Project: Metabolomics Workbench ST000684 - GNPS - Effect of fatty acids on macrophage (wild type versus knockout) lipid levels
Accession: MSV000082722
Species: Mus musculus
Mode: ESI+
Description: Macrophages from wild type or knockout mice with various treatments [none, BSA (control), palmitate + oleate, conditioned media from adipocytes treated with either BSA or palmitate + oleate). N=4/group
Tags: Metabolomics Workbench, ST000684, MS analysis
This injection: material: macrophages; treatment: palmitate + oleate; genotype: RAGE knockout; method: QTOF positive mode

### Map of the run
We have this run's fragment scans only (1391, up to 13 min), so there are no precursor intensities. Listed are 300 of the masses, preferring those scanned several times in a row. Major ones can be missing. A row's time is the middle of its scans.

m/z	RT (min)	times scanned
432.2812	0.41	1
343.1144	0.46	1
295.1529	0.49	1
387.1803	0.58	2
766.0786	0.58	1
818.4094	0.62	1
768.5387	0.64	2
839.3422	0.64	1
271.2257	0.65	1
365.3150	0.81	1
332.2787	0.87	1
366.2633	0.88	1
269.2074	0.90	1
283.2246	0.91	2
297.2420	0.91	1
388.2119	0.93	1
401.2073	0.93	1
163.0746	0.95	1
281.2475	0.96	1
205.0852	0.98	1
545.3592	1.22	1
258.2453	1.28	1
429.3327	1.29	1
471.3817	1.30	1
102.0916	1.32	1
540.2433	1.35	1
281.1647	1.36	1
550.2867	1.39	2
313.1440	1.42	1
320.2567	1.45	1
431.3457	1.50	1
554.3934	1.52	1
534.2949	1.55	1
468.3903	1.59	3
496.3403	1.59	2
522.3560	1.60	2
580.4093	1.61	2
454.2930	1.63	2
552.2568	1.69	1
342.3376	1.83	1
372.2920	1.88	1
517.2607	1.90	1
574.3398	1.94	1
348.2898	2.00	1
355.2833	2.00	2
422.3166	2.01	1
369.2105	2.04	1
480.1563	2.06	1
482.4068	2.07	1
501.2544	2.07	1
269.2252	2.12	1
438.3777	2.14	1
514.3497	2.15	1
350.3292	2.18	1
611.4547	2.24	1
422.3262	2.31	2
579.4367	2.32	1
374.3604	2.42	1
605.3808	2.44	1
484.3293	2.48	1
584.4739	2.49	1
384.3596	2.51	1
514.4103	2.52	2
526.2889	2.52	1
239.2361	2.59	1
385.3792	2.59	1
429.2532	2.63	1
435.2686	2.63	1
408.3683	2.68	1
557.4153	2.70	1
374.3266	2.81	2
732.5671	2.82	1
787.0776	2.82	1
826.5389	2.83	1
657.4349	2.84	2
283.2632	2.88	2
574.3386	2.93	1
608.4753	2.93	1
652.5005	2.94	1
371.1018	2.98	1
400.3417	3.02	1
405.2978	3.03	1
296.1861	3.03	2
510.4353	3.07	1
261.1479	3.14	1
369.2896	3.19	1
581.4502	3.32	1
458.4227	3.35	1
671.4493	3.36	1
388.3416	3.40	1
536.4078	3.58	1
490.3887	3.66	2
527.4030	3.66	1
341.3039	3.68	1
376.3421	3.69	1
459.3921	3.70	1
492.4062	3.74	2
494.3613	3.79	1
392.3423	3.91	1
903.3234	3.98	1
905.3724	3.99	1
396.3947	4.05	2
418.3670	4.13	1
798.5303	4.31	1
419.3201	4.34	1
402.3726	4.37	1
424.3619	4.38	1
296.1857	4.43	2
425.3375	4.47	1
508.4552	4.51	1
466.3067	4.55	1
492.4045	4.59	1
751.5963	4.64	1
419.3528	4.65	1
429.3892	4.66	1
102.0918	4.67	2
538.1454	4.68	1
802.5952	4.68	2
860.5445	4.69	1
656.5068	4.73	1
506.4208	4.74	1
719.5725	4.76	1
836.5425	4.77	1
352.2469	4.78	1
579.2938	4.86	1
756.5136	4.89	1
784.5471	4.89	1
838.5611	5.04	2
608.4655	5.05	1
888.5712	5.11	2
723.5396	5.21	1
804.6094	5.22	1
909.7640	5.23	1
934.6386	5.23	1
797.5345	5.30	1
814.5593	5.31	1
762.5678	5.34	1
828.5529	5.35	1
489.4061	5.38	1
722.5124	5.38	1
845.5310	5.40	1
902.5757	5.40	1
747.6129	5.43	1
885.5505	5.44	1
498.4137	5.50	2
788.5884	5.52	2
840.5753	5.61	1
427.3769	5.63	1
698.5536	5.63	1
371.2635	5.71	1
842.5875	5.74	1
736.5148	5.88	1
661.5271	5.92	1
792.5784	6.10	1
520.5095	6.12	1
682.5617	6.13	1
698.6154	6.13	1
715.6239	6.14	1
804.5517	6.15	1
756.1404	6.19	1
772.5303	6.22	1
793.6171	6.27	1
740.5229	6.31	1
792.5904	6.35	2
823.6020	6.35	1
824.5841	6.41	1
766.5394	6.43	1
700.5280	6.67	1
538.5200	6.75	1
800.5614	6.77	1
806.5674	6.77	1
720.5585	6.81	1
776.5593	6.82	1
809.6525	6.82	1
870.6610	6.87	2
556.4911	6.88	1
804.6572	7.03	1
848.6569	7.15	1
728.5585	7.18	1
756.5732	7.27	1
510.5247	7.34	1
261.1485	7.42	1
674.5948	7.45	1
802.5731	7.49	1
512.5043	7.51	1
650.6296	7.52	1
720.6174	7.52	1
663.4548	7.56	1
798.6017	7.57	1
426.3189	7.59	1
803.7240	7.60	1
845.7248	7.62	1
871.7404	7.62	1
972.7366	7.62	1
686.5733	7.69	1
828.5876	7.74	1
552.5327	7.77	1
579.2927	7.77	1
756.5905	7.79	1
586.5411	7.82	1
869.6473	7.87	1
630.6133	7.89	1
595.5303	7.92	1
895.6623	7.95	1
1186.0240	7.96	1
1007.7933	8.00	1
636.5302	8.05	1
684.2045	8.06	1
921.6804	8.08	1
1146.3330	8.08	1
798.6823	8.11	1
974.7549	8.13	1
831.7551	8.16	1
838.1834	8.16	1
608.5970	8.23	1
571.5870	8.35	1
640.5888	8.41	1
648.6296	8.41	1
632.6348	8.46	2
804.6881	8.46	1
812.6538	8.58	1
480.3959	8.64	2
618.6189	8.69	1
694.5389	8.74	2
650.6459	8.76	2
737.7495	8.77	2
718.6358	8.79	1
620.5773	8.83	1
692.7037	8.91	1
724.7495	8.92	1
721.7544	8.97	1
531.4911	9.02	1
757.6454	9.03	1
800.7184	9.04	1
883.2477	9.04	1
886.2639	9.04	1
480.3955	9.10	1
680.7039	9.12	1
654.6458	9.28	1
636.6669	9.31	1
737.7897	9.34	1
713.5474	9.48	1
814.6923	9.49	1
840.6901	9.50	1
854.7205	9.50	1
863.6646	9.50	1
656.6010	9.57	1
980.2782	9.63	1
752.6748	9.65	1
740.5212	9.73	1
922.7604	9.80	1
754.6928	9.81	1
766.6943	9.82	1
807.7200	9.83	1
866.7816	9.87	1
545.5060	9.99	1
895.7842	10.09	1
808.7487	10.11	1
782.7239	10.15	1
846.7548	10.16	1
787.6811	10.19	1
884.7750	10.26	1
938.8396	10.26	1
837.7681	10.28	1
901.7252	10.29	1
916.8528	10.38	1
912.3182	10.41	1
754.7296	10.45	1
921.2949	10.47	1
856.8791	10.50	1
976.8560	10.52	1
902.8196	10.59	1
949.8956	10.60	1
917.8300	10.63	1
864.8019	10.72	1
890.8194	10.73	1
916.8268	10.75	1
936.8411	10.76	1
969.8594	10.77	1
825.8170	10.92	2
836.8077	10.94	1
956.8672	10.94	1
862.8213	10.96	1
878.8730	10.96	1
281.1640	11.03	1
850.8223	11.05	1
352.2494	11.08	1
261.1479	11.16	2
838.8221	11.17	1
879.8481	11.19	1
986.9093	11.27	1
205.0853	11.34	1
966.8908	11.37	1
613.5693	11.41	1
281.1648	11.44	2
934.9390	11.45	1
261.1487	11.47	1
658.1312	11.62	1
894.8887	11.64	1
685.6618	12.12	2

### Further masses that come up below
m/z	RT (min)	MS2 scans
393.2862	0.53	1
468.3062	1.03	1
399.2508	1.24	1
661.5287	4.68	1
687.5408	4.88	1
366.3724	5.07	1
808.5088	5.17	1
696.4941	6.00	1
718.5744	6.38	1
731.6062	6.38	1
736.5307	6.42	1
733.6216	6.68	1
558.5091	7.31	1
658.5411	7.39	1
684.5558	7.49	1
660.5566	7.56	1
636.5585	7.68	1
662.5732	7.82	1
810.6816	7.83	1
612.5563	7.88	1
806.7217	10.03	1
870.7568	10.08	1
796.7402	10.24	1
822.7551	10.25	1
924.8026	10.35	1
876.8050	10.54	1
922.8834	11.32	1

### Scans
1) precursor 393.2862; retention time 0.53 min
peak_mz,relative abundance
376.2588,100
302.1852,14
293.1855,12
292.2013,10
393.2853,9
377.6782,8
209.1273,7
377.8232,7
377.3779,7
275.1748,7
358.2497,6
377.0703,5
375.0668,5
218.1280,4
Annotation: [M+NH4]+ of C21H33N3O3; best candidate, uncertain: CC(C)(C)C(=O)Nc1cc(NC(=O)C(C)(C)C)cc(NC(=O)C(C)(C)C)c1.
Peak formulas, by exact mass:
  209.1273 = C11H17N2O2+
  275.1748 = C16H23N2O2+
  292.2013 = C16H26N3O2+
  293.1855 = C16H25N2O3+
  358.2497 = C21H32N3O2+
  376.2588 = C21H34N3O3+
  393.2853 = C21H37N4O3+ precursor
Possible structures for C21H33N3O3 [M+NH4]+ (probability):
  CC(C)(C)C(=O)Nc1cc(NC(=O)C(C)(C)C)cc(NC(=O)C(C)(C)C)c1 (63%)
  N-[3,5-bis(2-methylbutanoylamino)phenyl]-2-methylbutanamide, CCC(C)C(=O)Nc1cc(NC(=O)C(C)CC)cc(NC(=O)C(C)CC)c1 (5%)
  something else (32%)

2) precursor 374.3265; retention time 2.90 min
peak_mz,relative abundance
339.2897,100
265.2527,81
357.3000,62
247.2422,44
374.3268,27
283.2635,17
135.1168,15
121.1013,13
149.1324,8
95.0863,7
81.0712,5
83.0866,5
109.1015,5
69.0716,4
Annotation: [M+NH4]+ of MG 18:1, C21H40O4.
Peak formulas, by exact mass:
  95.0863 = C7H11+
  109.1015 = C8H13+
  121.1013 = C9H13+
  135.1168 = C10H15+
  149.1324 = C11H17+
  247.2422 = C18H31+
  265.2527 = C18H33O+
  283.2635 = C18H35O2+
  339.2897 = C21H39O3+
  357.3000 = C21H41O4+
  374.3268 = C21H44NO4+ precursor

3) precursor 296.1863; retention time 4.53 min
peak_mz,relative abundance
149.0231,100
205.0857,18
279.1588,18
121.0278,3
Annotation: [M+NH4]+ of C16H22O4; probably Dibutyl phthalate, CCCCOC(=O)c1ccccc1C(=O)OCCCC or a near isomer. Class: Benzene and substituted derivatives.
Peak formulas, by exact mass:
  149.0231 = C8H5O3+
  279.1588 = C16H23O4+
Possible structures for C16H22O4 [M+NH4]+ (probability):
  Dibutyl phthalate, CCCCOC(=O)c1ccccc1C(=O)OCCCC (45%)
  Diisobutyl phthalate, CC(C)COC(=O)c1ccccc1C(=O)OCC(C)C (3%)
  something else (52%)

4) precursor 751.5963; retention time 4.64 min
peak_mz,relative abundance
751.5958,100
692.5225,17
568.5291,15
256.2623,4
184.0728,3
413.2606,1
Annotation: A weak lead: SM 35:0;O4, C40H83N2O8P, [M+H]+.
Peak formulas, by exact mass:
  184.0728 = C5H15NO4P+
  256.2623 = C16H34NO+
  568.5291 = C35H70NO4+
  692.5225 = C37H75NO8P+
  751.5958 = C40H84N2O8P+ precursor

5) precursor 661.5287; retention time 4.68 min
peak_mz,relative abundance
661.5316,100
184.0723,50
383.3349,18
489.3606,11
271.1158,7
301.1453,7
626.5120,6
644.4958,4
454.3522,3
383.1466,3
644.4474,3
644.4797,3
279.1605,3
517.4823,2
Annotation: SM 31:1;O2, C36H73N2O6P, [M+H]+; sphingomyelin by its class-specific fragments.
Peak formulas, by exact mass:
  184.0723 = C5H15NO4P+
  661.5316 = C36H74N2O6P+ precursor

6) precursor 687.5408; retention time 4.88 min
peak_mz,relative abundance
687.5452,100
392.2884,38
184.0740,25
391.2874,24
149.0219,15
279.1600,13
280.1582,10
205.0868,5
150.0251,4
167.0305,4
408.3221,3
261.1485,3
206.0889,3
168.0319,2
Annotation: SM 33:2;O2, C38H75N2O6P, [M+H]+; sphingomyelin by its class-specific fragments.
Peak formulas, by exact mass:
  184.0740 = C5H15NO4P+
  205.0868 = C12H13O3+
  261.1485 = C16H21O3+
  408.3221 = C21H47NO4P+
  687.5452 = C38H76N2O6P+ precursor

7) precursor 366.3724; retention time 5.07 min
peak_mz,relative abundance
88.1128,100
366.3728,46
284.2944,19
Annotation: [M+H]+ of C24H47NO; a weak lead is N-pentylnonadec-9-enamide, CCCCCCCCCC=CCCCCCCCC(=O)NCCCCC or something close to it.
Peak formulas, by exact mass:
  88.1128 = C5H14N+
  284.2944 = C18H38NO+
  366.3728 = C24H48NO+ precursor
Possible structures for C24H47NO [M+H]+ (probability):
  N-pentylnonadec-9-enamide, CCCCCCCCCC=CCCCCCCCC(=O)NCCCCC (16%)
  something else (84%)

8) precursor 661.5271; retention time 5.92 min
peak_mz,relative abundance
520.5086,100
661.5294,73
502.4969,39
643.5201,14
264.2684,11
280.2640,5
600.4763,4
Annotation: Probably PE-Cer 34:1;O2, C36H73N2O6P, as [M+H]+.
Peak formulas, by exact mass:
  264.2684 = C18H34N+
  280.2640 = C18H34NO+
  502.4969 = C34H64NO+
  520.5086 = C34H66NO2+
  600.4763 = C34H67NO5P+
  643.5201 = C36H72N2O5P+
  661.5294 = C36H74N2O6P+ precursor

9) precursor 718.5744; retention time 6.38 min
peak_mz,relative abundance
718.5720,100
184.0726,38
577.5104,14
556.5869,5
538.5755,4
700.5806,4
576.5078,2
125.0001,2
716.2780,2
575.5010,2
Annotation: Lipid: PC O-32:1 (C40H80NO7P, [M+H]+).
Peak formulas, by exact mass:
  125.0001 = C2H6O4P+
  184.0726 = C5H15NO4P+
  575.5010 = C37H67O4+
  718.5720 = C40H81NO7P+ precursor

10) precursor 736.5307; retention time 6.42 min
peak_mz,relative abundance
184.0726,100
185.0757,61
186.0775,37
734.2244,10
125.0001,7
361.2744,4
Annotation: ether phosphatidylcholine; PC O-34:6; C42H74NO7P; [M+H]+.
Peak formulas, by exact mass:
  125.0001 = C2H6O4P+
  184.0726 = C5H15NO4P+
  361.2744 = C23H37O3+

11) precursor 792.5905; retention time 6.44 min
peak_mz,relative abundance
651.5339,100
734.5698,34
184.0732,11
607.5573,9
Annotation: Probably PC O-38:6, C46H82NO7P, as [M+H]+. This scan alone may not settle the call.
Peak formulas, by exact mass:
  184.0732 = C5H15NO4P+

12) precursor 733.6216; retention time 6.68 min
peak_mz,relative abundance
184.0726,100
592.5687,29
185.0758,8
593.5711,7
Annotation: Lipid: SM 36:0;O2 (C41H85N2O6P, [M+H]+). Only the total of carbons and double bonds is known.
Peak formulas, by exact mass:
  184.0726 = C5H15NO4P+
  592.5687 = C38H74NO3+

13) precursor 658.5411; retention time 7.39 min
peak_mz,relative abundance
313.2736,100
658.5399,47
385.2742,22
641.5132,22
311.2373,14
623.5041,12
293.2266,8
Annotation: The fragments point to diacylglycerol: DG 16:0_22:6, C41H68O5, [M+NH4]+.
Peak formulas, by exact mass:
  293.2266 = C22H29+
  311.2373 = C22H31O+
  313.2736 = C19H37O3+
  385.2742 = C25H37O3+
  623.5041 = C41H67O4+
  641.5132 = C41H69O5+
  658.5399 = C41H72NO5+ precursor

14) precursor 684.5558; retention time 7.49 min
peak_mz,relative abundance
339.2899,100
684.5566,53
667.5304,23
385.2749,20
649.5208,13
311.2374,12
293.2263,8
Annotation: Fragments are those of a diacylglycerol. Mass fits DG 18:1_22:6, C43H70O5, as [M+NH4]+. Double-bond positions are not determined.
Peak formulas, by exact mass:
  293.2263 = C22H29+
  311.2374 = C22H31O+
  339.2899 = C21H39O3+
  385.2749 = C25H37O3+
  649.5208 = C43H69O4+
  667.5304 = C43H71O5+
  684.5566 = C43H74NO5+ precursor

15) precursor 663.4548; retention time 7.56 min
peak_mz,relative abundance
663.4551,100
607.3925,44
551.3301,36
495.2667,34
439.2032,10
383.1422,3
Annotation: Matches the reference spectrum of Tris(2,4-di-tert-butylphenyl)phosphate. Formula C42H63O4P, ion [M+H]+, structure P(=O)(Oc1ccc(C(C)(C)C)cc1C(C)(C)C)(Oc1ccc(C(C)(C)C)cc1C(C)(C)C)Oc1ccc(C(C)(C)C)cc1C(C)(C)C.
Peak formulas, by exact mass:
  383.1422 = C22H24O4P+
  439.2032 = C26H32O4P+
  495.2667 = C30H40O4P+
  551.3301 = C34H48O4P+
  607.3925 = C38H56O4P+
  663.4551 = C42H64O4P+ precursor

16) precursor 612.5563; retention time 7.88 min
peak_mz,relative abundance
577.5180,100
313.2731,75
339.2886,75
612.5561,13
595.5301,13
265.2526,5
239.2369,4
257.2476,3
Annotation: Level 3: DG 16:0_18:1 | C37H70O5 | [M+NH4]+.
Peak formulas, by exact mass:
  239.2369 = C16H31O+
  265.2526 = C18H33O+
  313.2731 = C19H37O3+
  339.2886 = C21H39O3+
  577.5180 = C37H69O4+
  595.5301 = C37H71O5+
  612.5561 = C37H74NO5+ precursor

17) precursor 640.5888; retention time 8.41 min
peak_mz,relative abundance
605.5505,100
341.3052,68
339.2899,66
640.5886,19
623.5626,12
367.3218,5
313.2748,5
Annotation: diacylglycerol; DG 18:0_18:1; C39H74O5; [M+NH4]+.
Peak formulas, by exact mass:
  313.2748 = C19H37O3+
  339.2899 = C21H39O3+
  341.3052 = C21H41O3+
  367.3218 = C23H43O3+
  605.5505 = C39H73O4+
  623.5626 = C39H75O5+
  640.5886 = C39H78NO5+ precursor

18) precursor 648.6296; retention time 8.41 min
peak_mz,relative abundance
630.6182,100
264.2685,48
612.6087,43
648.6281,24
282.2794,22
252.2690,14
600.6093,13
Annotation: Fragments are those of a ceramide. Mass fits Cer 18:1;O2/24:1, C42H81NO3, as [M+H]+. Double-bond positions are not determined.
Peak formulas, by exact mass:
  252.2690 = C17H34N+
  264.2685 = C18H34N+
  282.2794 = C18H36NO+
  600.6093 = C41H78NO+
  612.6087 = C42H78NO+
  630.6182 = C42H80NO2+
  648.6281 = C42H82NO3+ precursor

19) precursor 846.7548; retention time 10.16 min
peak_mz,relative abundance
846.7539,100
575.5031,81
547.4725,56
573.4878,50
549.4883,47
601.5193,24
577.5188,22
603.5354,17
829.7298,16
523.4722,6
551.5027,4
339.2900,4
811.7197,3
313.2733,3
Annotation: triacylglycerol; TG 50:3; C53H96O6; [M+NH4]+.
Peak formulas, by exact mass:
  339.2900 = C21H39O3+
  523.4722 = C33H63O4+
  547.4725 = C35H63O4+
  549.4883 = C35H65O4+
  551.5027 = C35H67O4+
  573.4878 = C37H65O4+
  575.5031 = C37H67O4+
  577.5188 = C37H69O4+
  601.5193 = C39H69O4+
  603.5354 = C39H71O4+
  829.7298 = C53H97O6+
  846.7539 = C53H100NO6+ precursor

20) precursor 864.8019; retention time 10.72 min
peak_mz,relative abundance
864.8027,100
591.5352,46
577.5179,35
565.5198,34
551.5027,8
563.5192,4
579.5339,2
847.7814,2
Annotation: Level 3: TG 51:1 | C54H102O6 | [M+NH4]+.
Peak formulas, by exact mass:
  551.5027 = C35H67O4+
  565.5198 = C36H69O4+
  577.5179 = C37H69O4+
  579.5339 = C37H71O4+
  591.5352 = C38H71O4+
  864.8027 = C54H106NO6+ precursor

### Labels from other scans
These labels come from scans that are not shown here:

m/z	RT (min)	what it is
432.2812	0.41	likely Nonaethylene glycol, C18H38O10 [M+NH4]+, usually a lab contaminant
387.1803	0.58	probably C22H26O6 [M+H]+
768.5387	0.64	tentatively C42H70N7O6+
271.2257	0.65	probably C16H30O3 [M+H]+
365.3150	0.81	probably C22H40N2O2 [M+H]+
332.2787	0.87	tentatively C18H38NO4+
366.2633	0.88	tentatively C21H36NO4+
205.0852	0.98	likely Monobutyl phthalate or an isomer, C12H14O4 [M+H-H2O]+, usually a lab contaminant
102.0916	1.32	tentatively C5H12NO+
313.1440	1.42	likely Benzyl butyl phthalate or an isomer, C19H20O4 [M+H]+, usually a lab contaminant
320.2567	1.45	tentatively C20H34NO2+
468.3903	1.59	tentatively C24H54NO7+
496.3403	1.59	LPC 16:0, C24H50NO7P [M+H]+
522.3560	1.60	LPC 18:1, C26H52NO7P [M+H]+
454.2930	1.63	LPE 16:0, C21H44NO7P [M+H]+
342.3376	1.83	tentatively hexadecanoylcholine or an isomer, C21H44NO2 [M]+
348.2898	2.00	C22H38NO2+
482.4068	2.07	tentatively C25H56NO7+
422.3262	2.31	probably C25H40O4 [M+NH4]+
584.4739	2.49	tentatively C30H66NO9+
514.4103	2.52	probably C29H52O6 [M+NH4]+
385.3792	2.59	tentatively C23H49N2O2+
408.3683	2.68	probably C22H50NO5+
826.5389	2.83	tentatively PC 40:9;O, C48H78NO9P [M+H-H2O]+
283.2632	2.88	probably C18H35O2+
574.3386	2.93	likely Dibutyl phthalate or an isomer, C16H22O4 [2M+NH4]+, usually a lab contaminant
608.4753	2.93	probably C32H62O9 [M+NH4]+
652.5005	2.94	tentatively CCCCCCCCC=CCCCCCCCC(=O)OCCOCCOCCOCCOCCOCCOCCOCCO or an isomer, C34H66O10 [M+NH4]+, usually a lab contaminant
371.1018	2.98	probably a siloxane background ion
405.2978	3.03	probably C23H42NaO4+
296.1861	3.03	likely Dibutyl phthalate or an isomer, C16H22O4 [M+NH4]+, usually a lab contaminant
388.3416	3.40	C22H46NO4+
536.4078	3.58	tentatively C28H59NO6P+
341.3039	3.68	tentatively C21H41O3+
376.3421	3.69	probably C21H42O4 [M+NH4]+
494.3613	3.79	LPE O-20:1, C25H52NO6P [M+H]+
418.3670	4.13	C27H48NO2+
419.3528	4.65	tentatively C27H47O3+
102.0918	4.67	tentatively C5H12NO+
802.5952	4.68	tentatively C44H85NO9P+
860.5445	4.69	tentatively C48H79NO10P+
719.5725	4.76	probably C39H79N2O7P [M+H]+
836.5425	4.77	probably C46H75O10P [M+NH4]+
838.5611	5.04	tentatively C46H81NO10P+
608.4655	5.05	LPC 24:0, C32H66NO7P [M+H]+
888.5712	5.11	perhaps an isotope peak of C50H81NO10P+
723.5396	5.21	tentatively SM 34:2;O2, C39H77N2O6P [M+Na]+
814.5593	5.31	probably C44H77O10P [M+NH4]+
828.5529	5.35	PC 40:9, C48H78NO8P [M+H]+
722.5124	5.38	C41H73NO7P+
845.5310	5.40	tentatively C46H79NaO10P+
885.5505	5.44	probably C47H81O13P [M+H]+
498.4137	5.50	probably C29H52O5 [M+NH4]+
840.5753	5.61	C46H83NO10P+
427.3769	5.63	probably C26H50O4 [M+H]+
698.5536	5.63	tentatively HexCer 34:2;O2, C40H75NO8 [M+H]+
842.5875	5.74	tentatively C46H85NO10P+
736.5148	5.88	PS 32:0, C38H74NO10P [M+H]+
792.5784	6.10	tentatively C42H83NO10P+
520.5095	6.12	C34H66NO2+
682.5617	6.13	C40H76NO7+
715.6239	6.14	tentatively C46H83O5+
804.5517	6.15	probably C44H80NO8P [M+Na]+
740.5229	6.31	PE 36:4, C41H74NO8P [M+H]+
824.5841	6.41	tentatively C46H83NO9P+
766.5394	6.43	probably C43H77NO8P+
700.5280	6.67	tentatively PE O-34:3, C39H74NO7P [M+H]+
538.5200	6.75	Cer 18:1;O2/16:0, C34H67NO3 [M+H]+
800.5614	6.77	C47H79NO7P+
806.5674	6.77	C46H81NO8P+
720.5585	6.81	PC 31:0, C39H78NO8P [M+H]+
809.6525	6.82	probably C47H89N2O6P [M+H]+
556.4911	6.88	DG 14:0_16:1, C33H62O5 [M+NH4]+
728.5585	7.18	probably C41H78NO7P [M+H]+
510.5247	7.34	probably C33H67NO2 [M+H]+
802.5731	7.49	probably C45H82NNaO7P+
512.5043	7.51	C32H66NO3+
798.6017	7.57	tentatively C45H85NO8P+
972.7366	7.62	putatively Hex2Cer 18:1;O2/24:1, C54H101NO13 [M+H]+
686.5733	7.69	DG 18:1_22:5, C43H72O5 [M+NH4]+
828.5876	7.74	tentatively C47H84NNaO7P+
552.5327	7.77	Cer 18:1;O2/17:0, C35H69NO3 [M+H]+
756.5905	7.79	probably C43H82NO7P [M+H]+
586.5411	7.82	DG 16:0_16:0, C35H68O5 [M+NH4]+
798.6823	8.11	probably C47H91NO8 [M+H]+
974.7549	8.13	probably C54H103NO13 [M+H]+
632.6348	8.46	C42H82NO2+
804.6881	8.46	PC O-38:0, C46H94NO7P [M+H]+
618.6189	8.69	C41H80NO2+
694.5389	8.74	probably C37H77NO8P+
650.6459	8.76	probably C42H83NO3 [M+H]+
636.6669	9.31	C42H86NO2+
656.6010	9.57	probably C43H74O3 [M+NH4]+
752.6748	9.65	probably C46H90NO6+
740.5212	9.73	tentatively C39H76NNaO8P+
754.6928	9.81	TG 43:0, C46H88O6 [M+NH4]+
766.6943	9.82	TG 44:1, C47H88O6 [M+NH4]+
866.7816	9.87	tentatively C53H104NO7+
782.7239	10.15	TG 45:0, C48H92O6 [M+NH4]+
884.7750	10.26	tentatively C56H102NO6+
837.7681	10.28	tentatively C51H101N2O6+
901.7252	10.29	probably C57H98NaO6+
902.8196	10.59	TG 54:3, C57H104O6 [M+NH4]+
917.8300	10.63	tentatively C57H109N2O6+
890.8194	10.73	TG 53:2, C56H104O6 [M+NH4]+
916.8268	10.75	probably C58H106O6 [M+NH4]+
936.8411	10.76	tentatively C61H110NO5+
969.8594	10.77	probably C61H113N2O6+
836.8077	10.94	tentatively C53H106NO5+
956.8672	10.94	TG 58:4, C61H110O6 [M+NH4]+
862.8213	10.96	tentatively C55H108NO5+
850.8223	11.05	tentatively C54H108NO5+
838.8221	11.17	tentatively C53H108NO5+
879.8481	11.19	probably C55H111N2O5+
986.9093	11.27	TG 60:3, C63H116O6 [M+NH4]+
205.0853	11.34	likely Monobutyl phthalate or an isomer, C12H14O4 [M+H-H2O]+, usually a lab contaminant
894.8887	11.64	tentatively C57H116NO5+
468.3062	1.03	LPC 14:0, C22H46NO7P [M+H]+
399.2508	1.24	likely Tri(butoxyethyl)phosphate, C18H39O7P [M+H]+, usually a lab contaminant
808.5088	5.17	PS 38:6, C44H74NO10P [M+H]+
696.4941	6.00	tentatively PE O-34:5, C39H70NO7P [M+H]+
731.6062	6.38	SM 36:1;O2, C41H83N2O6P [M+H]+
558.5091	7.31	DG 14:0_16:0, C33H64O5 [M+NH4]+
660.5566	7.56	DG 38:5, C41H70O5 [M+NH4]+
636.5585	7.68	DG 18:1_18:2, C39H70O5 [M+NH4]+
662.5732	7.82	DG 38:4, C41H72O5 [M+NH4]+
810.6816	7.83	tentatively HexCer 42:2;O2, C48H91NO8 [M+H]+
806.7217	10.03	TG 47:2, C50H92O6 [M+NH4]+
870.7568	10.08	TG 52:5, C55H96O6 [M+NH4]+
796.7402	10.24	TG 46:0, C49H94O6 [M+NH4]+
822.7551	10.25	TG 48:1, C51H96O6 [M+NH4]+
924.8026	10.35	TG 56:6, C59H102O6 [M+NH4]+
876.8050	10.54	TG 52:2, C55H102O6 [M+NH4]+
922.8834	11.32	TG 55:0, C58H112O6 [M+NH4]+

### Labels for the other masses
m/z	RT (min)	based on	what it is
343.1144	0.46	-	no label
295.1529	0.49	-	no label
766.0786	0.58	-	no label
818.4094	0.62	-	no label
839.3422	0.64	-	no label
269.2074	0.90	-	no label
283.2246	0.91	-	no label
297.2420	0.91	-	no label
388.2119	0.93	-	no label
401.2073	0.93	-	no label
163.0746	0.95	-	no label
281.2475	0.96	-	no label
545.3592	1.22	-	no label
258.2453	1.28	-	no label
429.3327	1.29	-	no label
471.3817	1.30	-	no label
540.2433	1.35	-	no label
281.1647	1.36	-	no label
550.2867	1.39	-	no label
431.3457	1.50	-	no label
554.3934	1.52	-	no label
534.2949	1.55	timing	probably [M+K]+ of the molecule that gives 496.3403 (LPC 16:0)
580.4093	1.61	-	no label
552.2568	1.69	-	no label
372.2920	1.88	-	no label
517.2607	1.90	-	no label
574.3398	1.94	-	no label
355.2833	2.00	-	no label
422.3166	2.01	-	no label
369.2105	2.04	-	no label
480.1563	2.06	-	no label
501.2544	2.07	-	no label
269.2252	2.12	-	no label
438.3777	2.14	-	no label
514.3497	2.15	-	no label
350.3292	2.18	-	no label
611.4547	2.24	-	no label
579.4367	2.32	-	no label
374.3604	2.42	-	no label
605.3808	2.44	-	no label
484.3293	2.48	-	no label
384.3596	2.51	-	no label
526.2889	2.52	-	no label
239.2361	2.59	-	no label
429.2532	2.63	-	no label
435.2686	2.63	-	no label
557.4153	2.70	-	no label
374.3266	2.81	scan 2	MG 18:1, C21H40O4 [M+NH4]+
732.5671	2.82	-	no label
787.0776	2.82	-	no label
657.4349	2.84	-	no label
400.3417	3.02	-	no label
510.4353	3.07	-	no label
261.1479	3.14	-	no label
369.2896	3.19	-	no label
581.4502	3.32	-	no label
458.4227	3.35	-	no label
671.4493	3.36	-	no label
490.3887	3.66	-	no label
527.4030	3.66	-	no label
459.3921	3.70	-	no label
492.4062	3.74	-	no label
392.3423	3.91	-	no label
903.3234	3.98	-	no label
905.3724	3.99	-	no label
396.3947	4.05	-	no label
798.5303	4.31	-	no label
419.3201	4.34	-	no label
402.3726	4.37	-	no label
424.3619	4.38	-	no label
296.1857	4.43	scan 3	likely Dibutyl phthalate or an isomer, C16H22O4 [M+NH4]+, usually a lab contaminant
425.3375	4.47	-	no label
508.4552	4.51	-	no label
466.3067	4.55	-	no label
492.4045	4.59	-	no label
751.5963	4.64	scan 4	tentatively SM 35:0;O4, C40H83N2O8P [M+H]+
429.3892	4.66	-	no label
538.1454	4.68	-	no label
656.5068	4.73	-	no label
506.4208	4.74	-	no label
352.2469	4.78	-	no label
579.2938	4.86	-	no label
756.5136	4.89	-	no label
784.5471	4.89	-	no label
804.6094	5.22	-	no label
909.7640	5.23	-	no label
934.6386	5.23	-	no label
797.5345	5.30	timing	probably [M+H]+ of the molecule that gives 814.5593 (C44H77O10P)
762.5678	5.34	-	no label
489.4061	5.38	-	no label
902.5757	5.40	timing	probably [M+NH4]+ of the molecule that gives 885.5505 (C47H81O13P)
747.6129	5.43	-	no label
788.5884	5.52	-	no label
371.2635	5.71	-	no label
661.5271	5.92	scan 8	likely PE-Cer 34:1;O2, C36H73N2O6P [M+H]+
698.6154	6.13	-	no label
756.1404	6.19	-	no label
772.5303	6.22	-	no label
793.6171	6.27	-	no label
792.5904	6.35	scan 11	likely PC O-38:6, C46H82NO7P [M+H]+
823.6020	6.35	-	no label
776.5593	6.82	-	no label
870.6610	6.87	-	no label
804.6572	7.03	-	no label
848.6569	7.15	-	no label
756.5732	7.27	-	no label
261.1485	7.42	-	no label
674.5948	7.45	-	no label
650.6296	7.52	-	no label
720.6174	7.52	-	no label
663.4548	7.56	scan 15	putatively Tris(2,4-di-tert-butylphenyl)phosphate, C42H63O4P [M+H]+, usually a lab contaminant
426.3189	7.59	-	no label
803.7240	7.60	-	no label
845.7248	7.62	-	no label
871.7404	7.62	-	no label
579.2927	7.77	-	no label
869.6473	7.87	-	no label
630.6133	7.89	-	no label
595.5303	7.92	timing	probably [M+H]+ of the molecule that gives 612.5563 (DG 16:0_18:1)
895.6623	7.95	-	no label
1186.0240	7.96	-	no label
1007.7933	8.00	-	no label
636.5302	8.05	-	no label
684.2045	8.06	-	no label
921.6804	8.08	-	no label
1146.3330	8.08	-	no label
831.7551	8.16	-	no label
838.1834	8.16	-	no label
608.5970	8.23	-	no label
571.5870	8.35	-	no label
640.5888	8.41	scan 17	DG 18:0_18:1, C39H74O5 [M+NH4]+
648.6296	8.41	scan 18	Cer 18:1;O2/24:1, C42H81NO3 [M+H]+
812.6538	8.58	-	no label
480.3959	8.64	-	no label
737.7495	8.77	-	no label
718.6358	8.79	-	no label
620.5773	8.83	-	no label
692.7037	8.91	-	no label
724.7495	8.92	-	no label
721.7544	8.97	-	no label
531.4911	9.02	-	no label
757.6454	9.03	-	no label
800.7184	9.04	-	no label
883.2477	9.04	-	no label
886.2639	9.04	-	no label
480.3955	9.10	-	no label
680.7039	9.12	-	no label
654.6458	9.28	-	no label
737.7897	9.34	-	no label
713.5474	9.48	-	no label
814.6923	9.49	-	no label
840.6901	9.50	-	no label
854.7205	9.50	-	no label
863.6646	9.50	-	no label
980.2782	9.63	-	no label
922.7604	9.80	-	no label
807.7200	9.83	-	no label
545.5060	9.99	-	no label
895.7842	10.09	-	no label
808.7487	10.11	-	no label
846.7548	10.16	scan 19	TG 50:3, C53H96O6 [M+NH4]+
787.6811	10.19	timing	probably [M+Na]+ of the molecule that gives 782.7239 (TG 45:0)
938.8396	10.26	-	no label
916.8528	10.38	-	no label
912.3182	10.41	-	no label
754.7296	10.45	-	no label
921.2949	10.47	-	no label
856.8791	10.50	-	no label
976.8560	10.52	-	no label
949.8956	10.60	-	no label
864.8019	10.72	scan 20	TG 51:1, C54H102O6 [M+NH4]+
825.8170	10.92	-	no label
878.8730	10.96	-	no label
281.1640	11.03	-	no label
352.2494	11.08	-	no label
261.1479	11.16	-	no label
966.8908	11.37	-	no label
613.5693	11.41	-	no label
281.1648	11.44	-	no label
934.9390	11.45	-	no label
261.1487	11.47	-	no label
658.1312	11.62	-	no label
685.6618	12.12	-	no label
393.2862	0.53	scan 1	tentatively CC(C)(C)C(=O)Nc1cc(NC(=O)C(C)(C)C)cc(NC(=O)C(C)(C)C)c1, C21H33N3O3 [M+NH4]+, usually a lab contaminant
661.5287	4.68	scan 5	SM 31:1;O2, C36H73N2O6P [M+H]+
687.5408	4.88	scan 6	SM 33:2;O2, C38H75N2O6P [M+H]+
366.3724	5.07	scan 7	tentatively N-pentylnonadec-9-enamide or an isomer, C24H47NO [M+H]+
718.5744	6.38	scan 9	PC O-32:1, C40H80NO7P [M+H]+
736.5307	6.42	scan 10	PC O-34:6, C42H74NO7P [M+H]+
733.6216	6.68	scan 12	SM 36:0;O2, C41H85N2O6P [M+H]+
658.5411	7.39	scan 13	DG 16:0_22:6, C41H68O5 [M+NH4]+
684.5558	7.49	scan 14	DG 18:1_22:6, C43H70O5 [M+NH4]+
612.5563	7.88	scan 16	DG 16:0_18:1, C37H70O5 [M+NH4]+

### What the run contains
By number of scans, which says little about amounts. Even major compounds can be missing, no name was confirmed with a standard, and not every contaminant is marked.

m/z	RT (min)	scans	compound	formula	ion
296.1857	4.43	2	likely Dibutyl phthalate or an isomer, usually a lab contaminant	C16H22O4	[M+NH4]+
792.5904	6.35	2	likely PC O-38:6	C46H82NO7P	[M+H]+
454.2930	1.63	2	LPE 16:0	C21H44NO7P	[M+H]+
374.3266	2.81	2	MG 18:1	C21H40O4	[M+NH4]+
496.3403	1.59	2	LPC 16:0	C24H50NO7P	[M+H]+
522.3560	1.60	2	LPC 18:1	C26H52NO7P	[M+H]+
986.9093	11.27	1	TG 60:3	C63H116O6	[M+NH4]+
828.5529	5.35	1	PC 40:9	C48H78NO8P	[M+H]+
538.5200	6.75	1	Cer 18:1;O2/16:0	C34H67NO3	[M+H]+
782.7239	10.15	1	TG 45:0	C48H92O6	[M+NH4]+
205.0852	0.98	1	likely Monobutyl phthalate or an isomer, usually a lab contaminant	C12H14O4	[M+H-H2O]+
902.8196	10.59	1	TG 54:3	C57H104O6	[M+NH4]+
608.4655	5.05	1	LPC 24:0	C32H66NO7P	[M+H]+
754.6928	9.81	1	TG 43:0	C46H88O6	[M+NH4]+
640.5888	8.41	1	DG 18:0_18:1	C39H74O5	[M+NH4]+
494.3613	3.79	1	LPE O-20:1	C25H52NO6P	[M+H]+
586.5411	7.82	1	DG 16:0_16:0	C35H68O5	[M+NH4]+
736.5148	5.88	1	PS 32:0	C38H74NO10P	[M+H]+
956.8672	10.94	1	TG 58:4	C61H110O6	[M+NH4]+
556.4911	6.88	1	DG 14:0_16:1	C33H62O5	[M+NH4]+
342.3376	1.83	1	tentatively hexadecanoylcholine or an isomer	C21H44NO2	[M]+
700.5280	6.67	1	tentatively PE O-34:3	C39H74NO7P	[M+H]+
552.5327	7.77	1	Cer 18:1;O2/17:0	C35H69NO3	[M+H]+
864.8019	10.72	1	TG 51:1	C54H102O6	[M+NH4]+
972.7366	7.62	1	putatively Hex2Cer 18:1;O2/24:1	C54H101NO13	[M+H]+
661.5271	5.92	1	likely PE-Cer 34:1;O2	C36H73N2O6P	[M+H]+
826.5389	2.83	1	tentatively PC 40:9;O	C48H78NO9P	[M+H-H2O]+
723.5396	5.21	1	tentatively SM 34:2;O2	C39H77N2O6P	[M+Na]+
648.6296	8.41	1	Cer 18:1;O2/24:1	C42H81NO3	[M+H]+
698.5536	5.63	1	tentatively HexCer 34:2;O2	C40H75NO8	[M+H]+
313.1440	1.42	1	likely Benzyl butyl phthalate or an isomer, usually a lab contaminant	C19H20O4	[M+H]+
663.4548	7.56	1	putatively Tris(2,4-di-tert-butylphenyl)phosphate, usually a lab contaminant	C42H63O4P	[M+H]+
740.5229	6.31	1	PE 36:4	C41H74NO8P	[M+H]+
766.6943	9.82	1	TG 44:1	C47H88O6	[M+NH4]+
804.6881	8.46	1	PC O-38:0	C46H94NO7P	[M+H]+
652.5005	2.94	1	tentatively CCCCCCCCC=CCCCCCCCC(=O)OCCOCCOCCOCCOCCOCCOCCOCCO or an isomer, usually a lab contaminant	C34H66O10	[M+NH4]+
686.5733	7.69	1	DG 18:1_22:5	C43H72O5	[M+NH4]+
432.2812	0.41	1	likely Nonaethylene glycol, usually a lab contaminant	C18H38O10	[M+NH4]+
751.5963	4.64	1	tentatively SM 35:0;O4	C40H83N2O8P	[M+H]+
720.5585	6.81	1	PC 31:0	C39H78NO8P	[M+H]+
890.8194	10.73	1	TG 53:2	C56H104O6	[M+NH4]+
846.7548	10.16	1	TG 50:3	C53H96O6	[M+NH4]+
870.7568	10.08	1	TG 52:5	C55H96O6	[M+NH4]+
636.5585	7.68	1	DG 18:1_18:2	C39H70O5	[M+NH4]+
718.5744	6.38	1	PC O-32:1	C40H80NO7P	[M+H]+
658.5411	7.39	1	DG 16:0_22:6	C41H68O5	[M+NH4]+
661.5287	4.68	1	SM 31:1;O2	C36H73N2O6P	[M+H]+
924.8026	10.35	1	TG 56:6	C59H102O6	[M+NH4]+
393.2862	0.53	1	tentatively CC(C)(C)C(=O)Nc1cc(NC(=O)C(C)(C)C)cc(NC(=O)C(C)(C)C)c1, usually a lab contaminant	C21H33N3O3	[M+NH4]+
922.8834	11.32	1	TG 55:0	C58H112O6	[M+NH4]+
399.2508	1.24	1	likely Tri(butoxyethyl)phosphate, usually a lab contaminant	C18H39O7P	[M+H]+
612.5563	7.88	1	DG 16:0_18:1	C37H70O5	[M+NH4]+
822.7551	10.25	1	TG 48:1	C51H96O6	[M+NH4]+
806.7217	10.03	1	TG 47:2	C50H92O6	[M+NH4]+
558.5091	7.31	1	DG 14:0_16:0	C33H64O5	[M+NH4]+
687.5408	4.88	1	SM 33:2;O2	C38H75N2O6P	[M+H]+
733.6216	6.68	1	SM 36:0;O2	C41H85N2O6P	[M+H]+
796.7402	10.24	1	TG 46:0	C49H94O6	[M+NH4]+
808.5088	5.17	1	PS 38:6	C44H74NO10P	[M+H]+
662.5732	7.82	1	DG 38:4	C41H72O5	[M+NH4]+
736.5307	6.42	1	PC O-34:6	C42H74NO7P	[M+H]+
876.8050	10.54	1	TG 52:2	C55H102O6	[M+NH4]+
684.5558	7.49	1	DG 18:1_22:6	C43H70O5	[M+NH4]+
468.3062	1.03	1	LPC 14:0	C22H46NO7P	[M+H]+
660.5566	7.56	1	DG 38:5	C41H70O5	[M+NH4]+
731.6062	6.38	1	SM 36:1;O2	C41H83N2O6P	[M+H]+
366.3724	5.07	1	tentatively N-pentylnonadec-9-enamide or an isomer	C24H47NO	[M+H]+
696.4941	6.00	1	tentatively PE O-34:5	C39H70NO7P	[M+H]+
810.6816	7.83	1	tentatively HexCer 42:2;O2	C48H91NO8	[M+H]+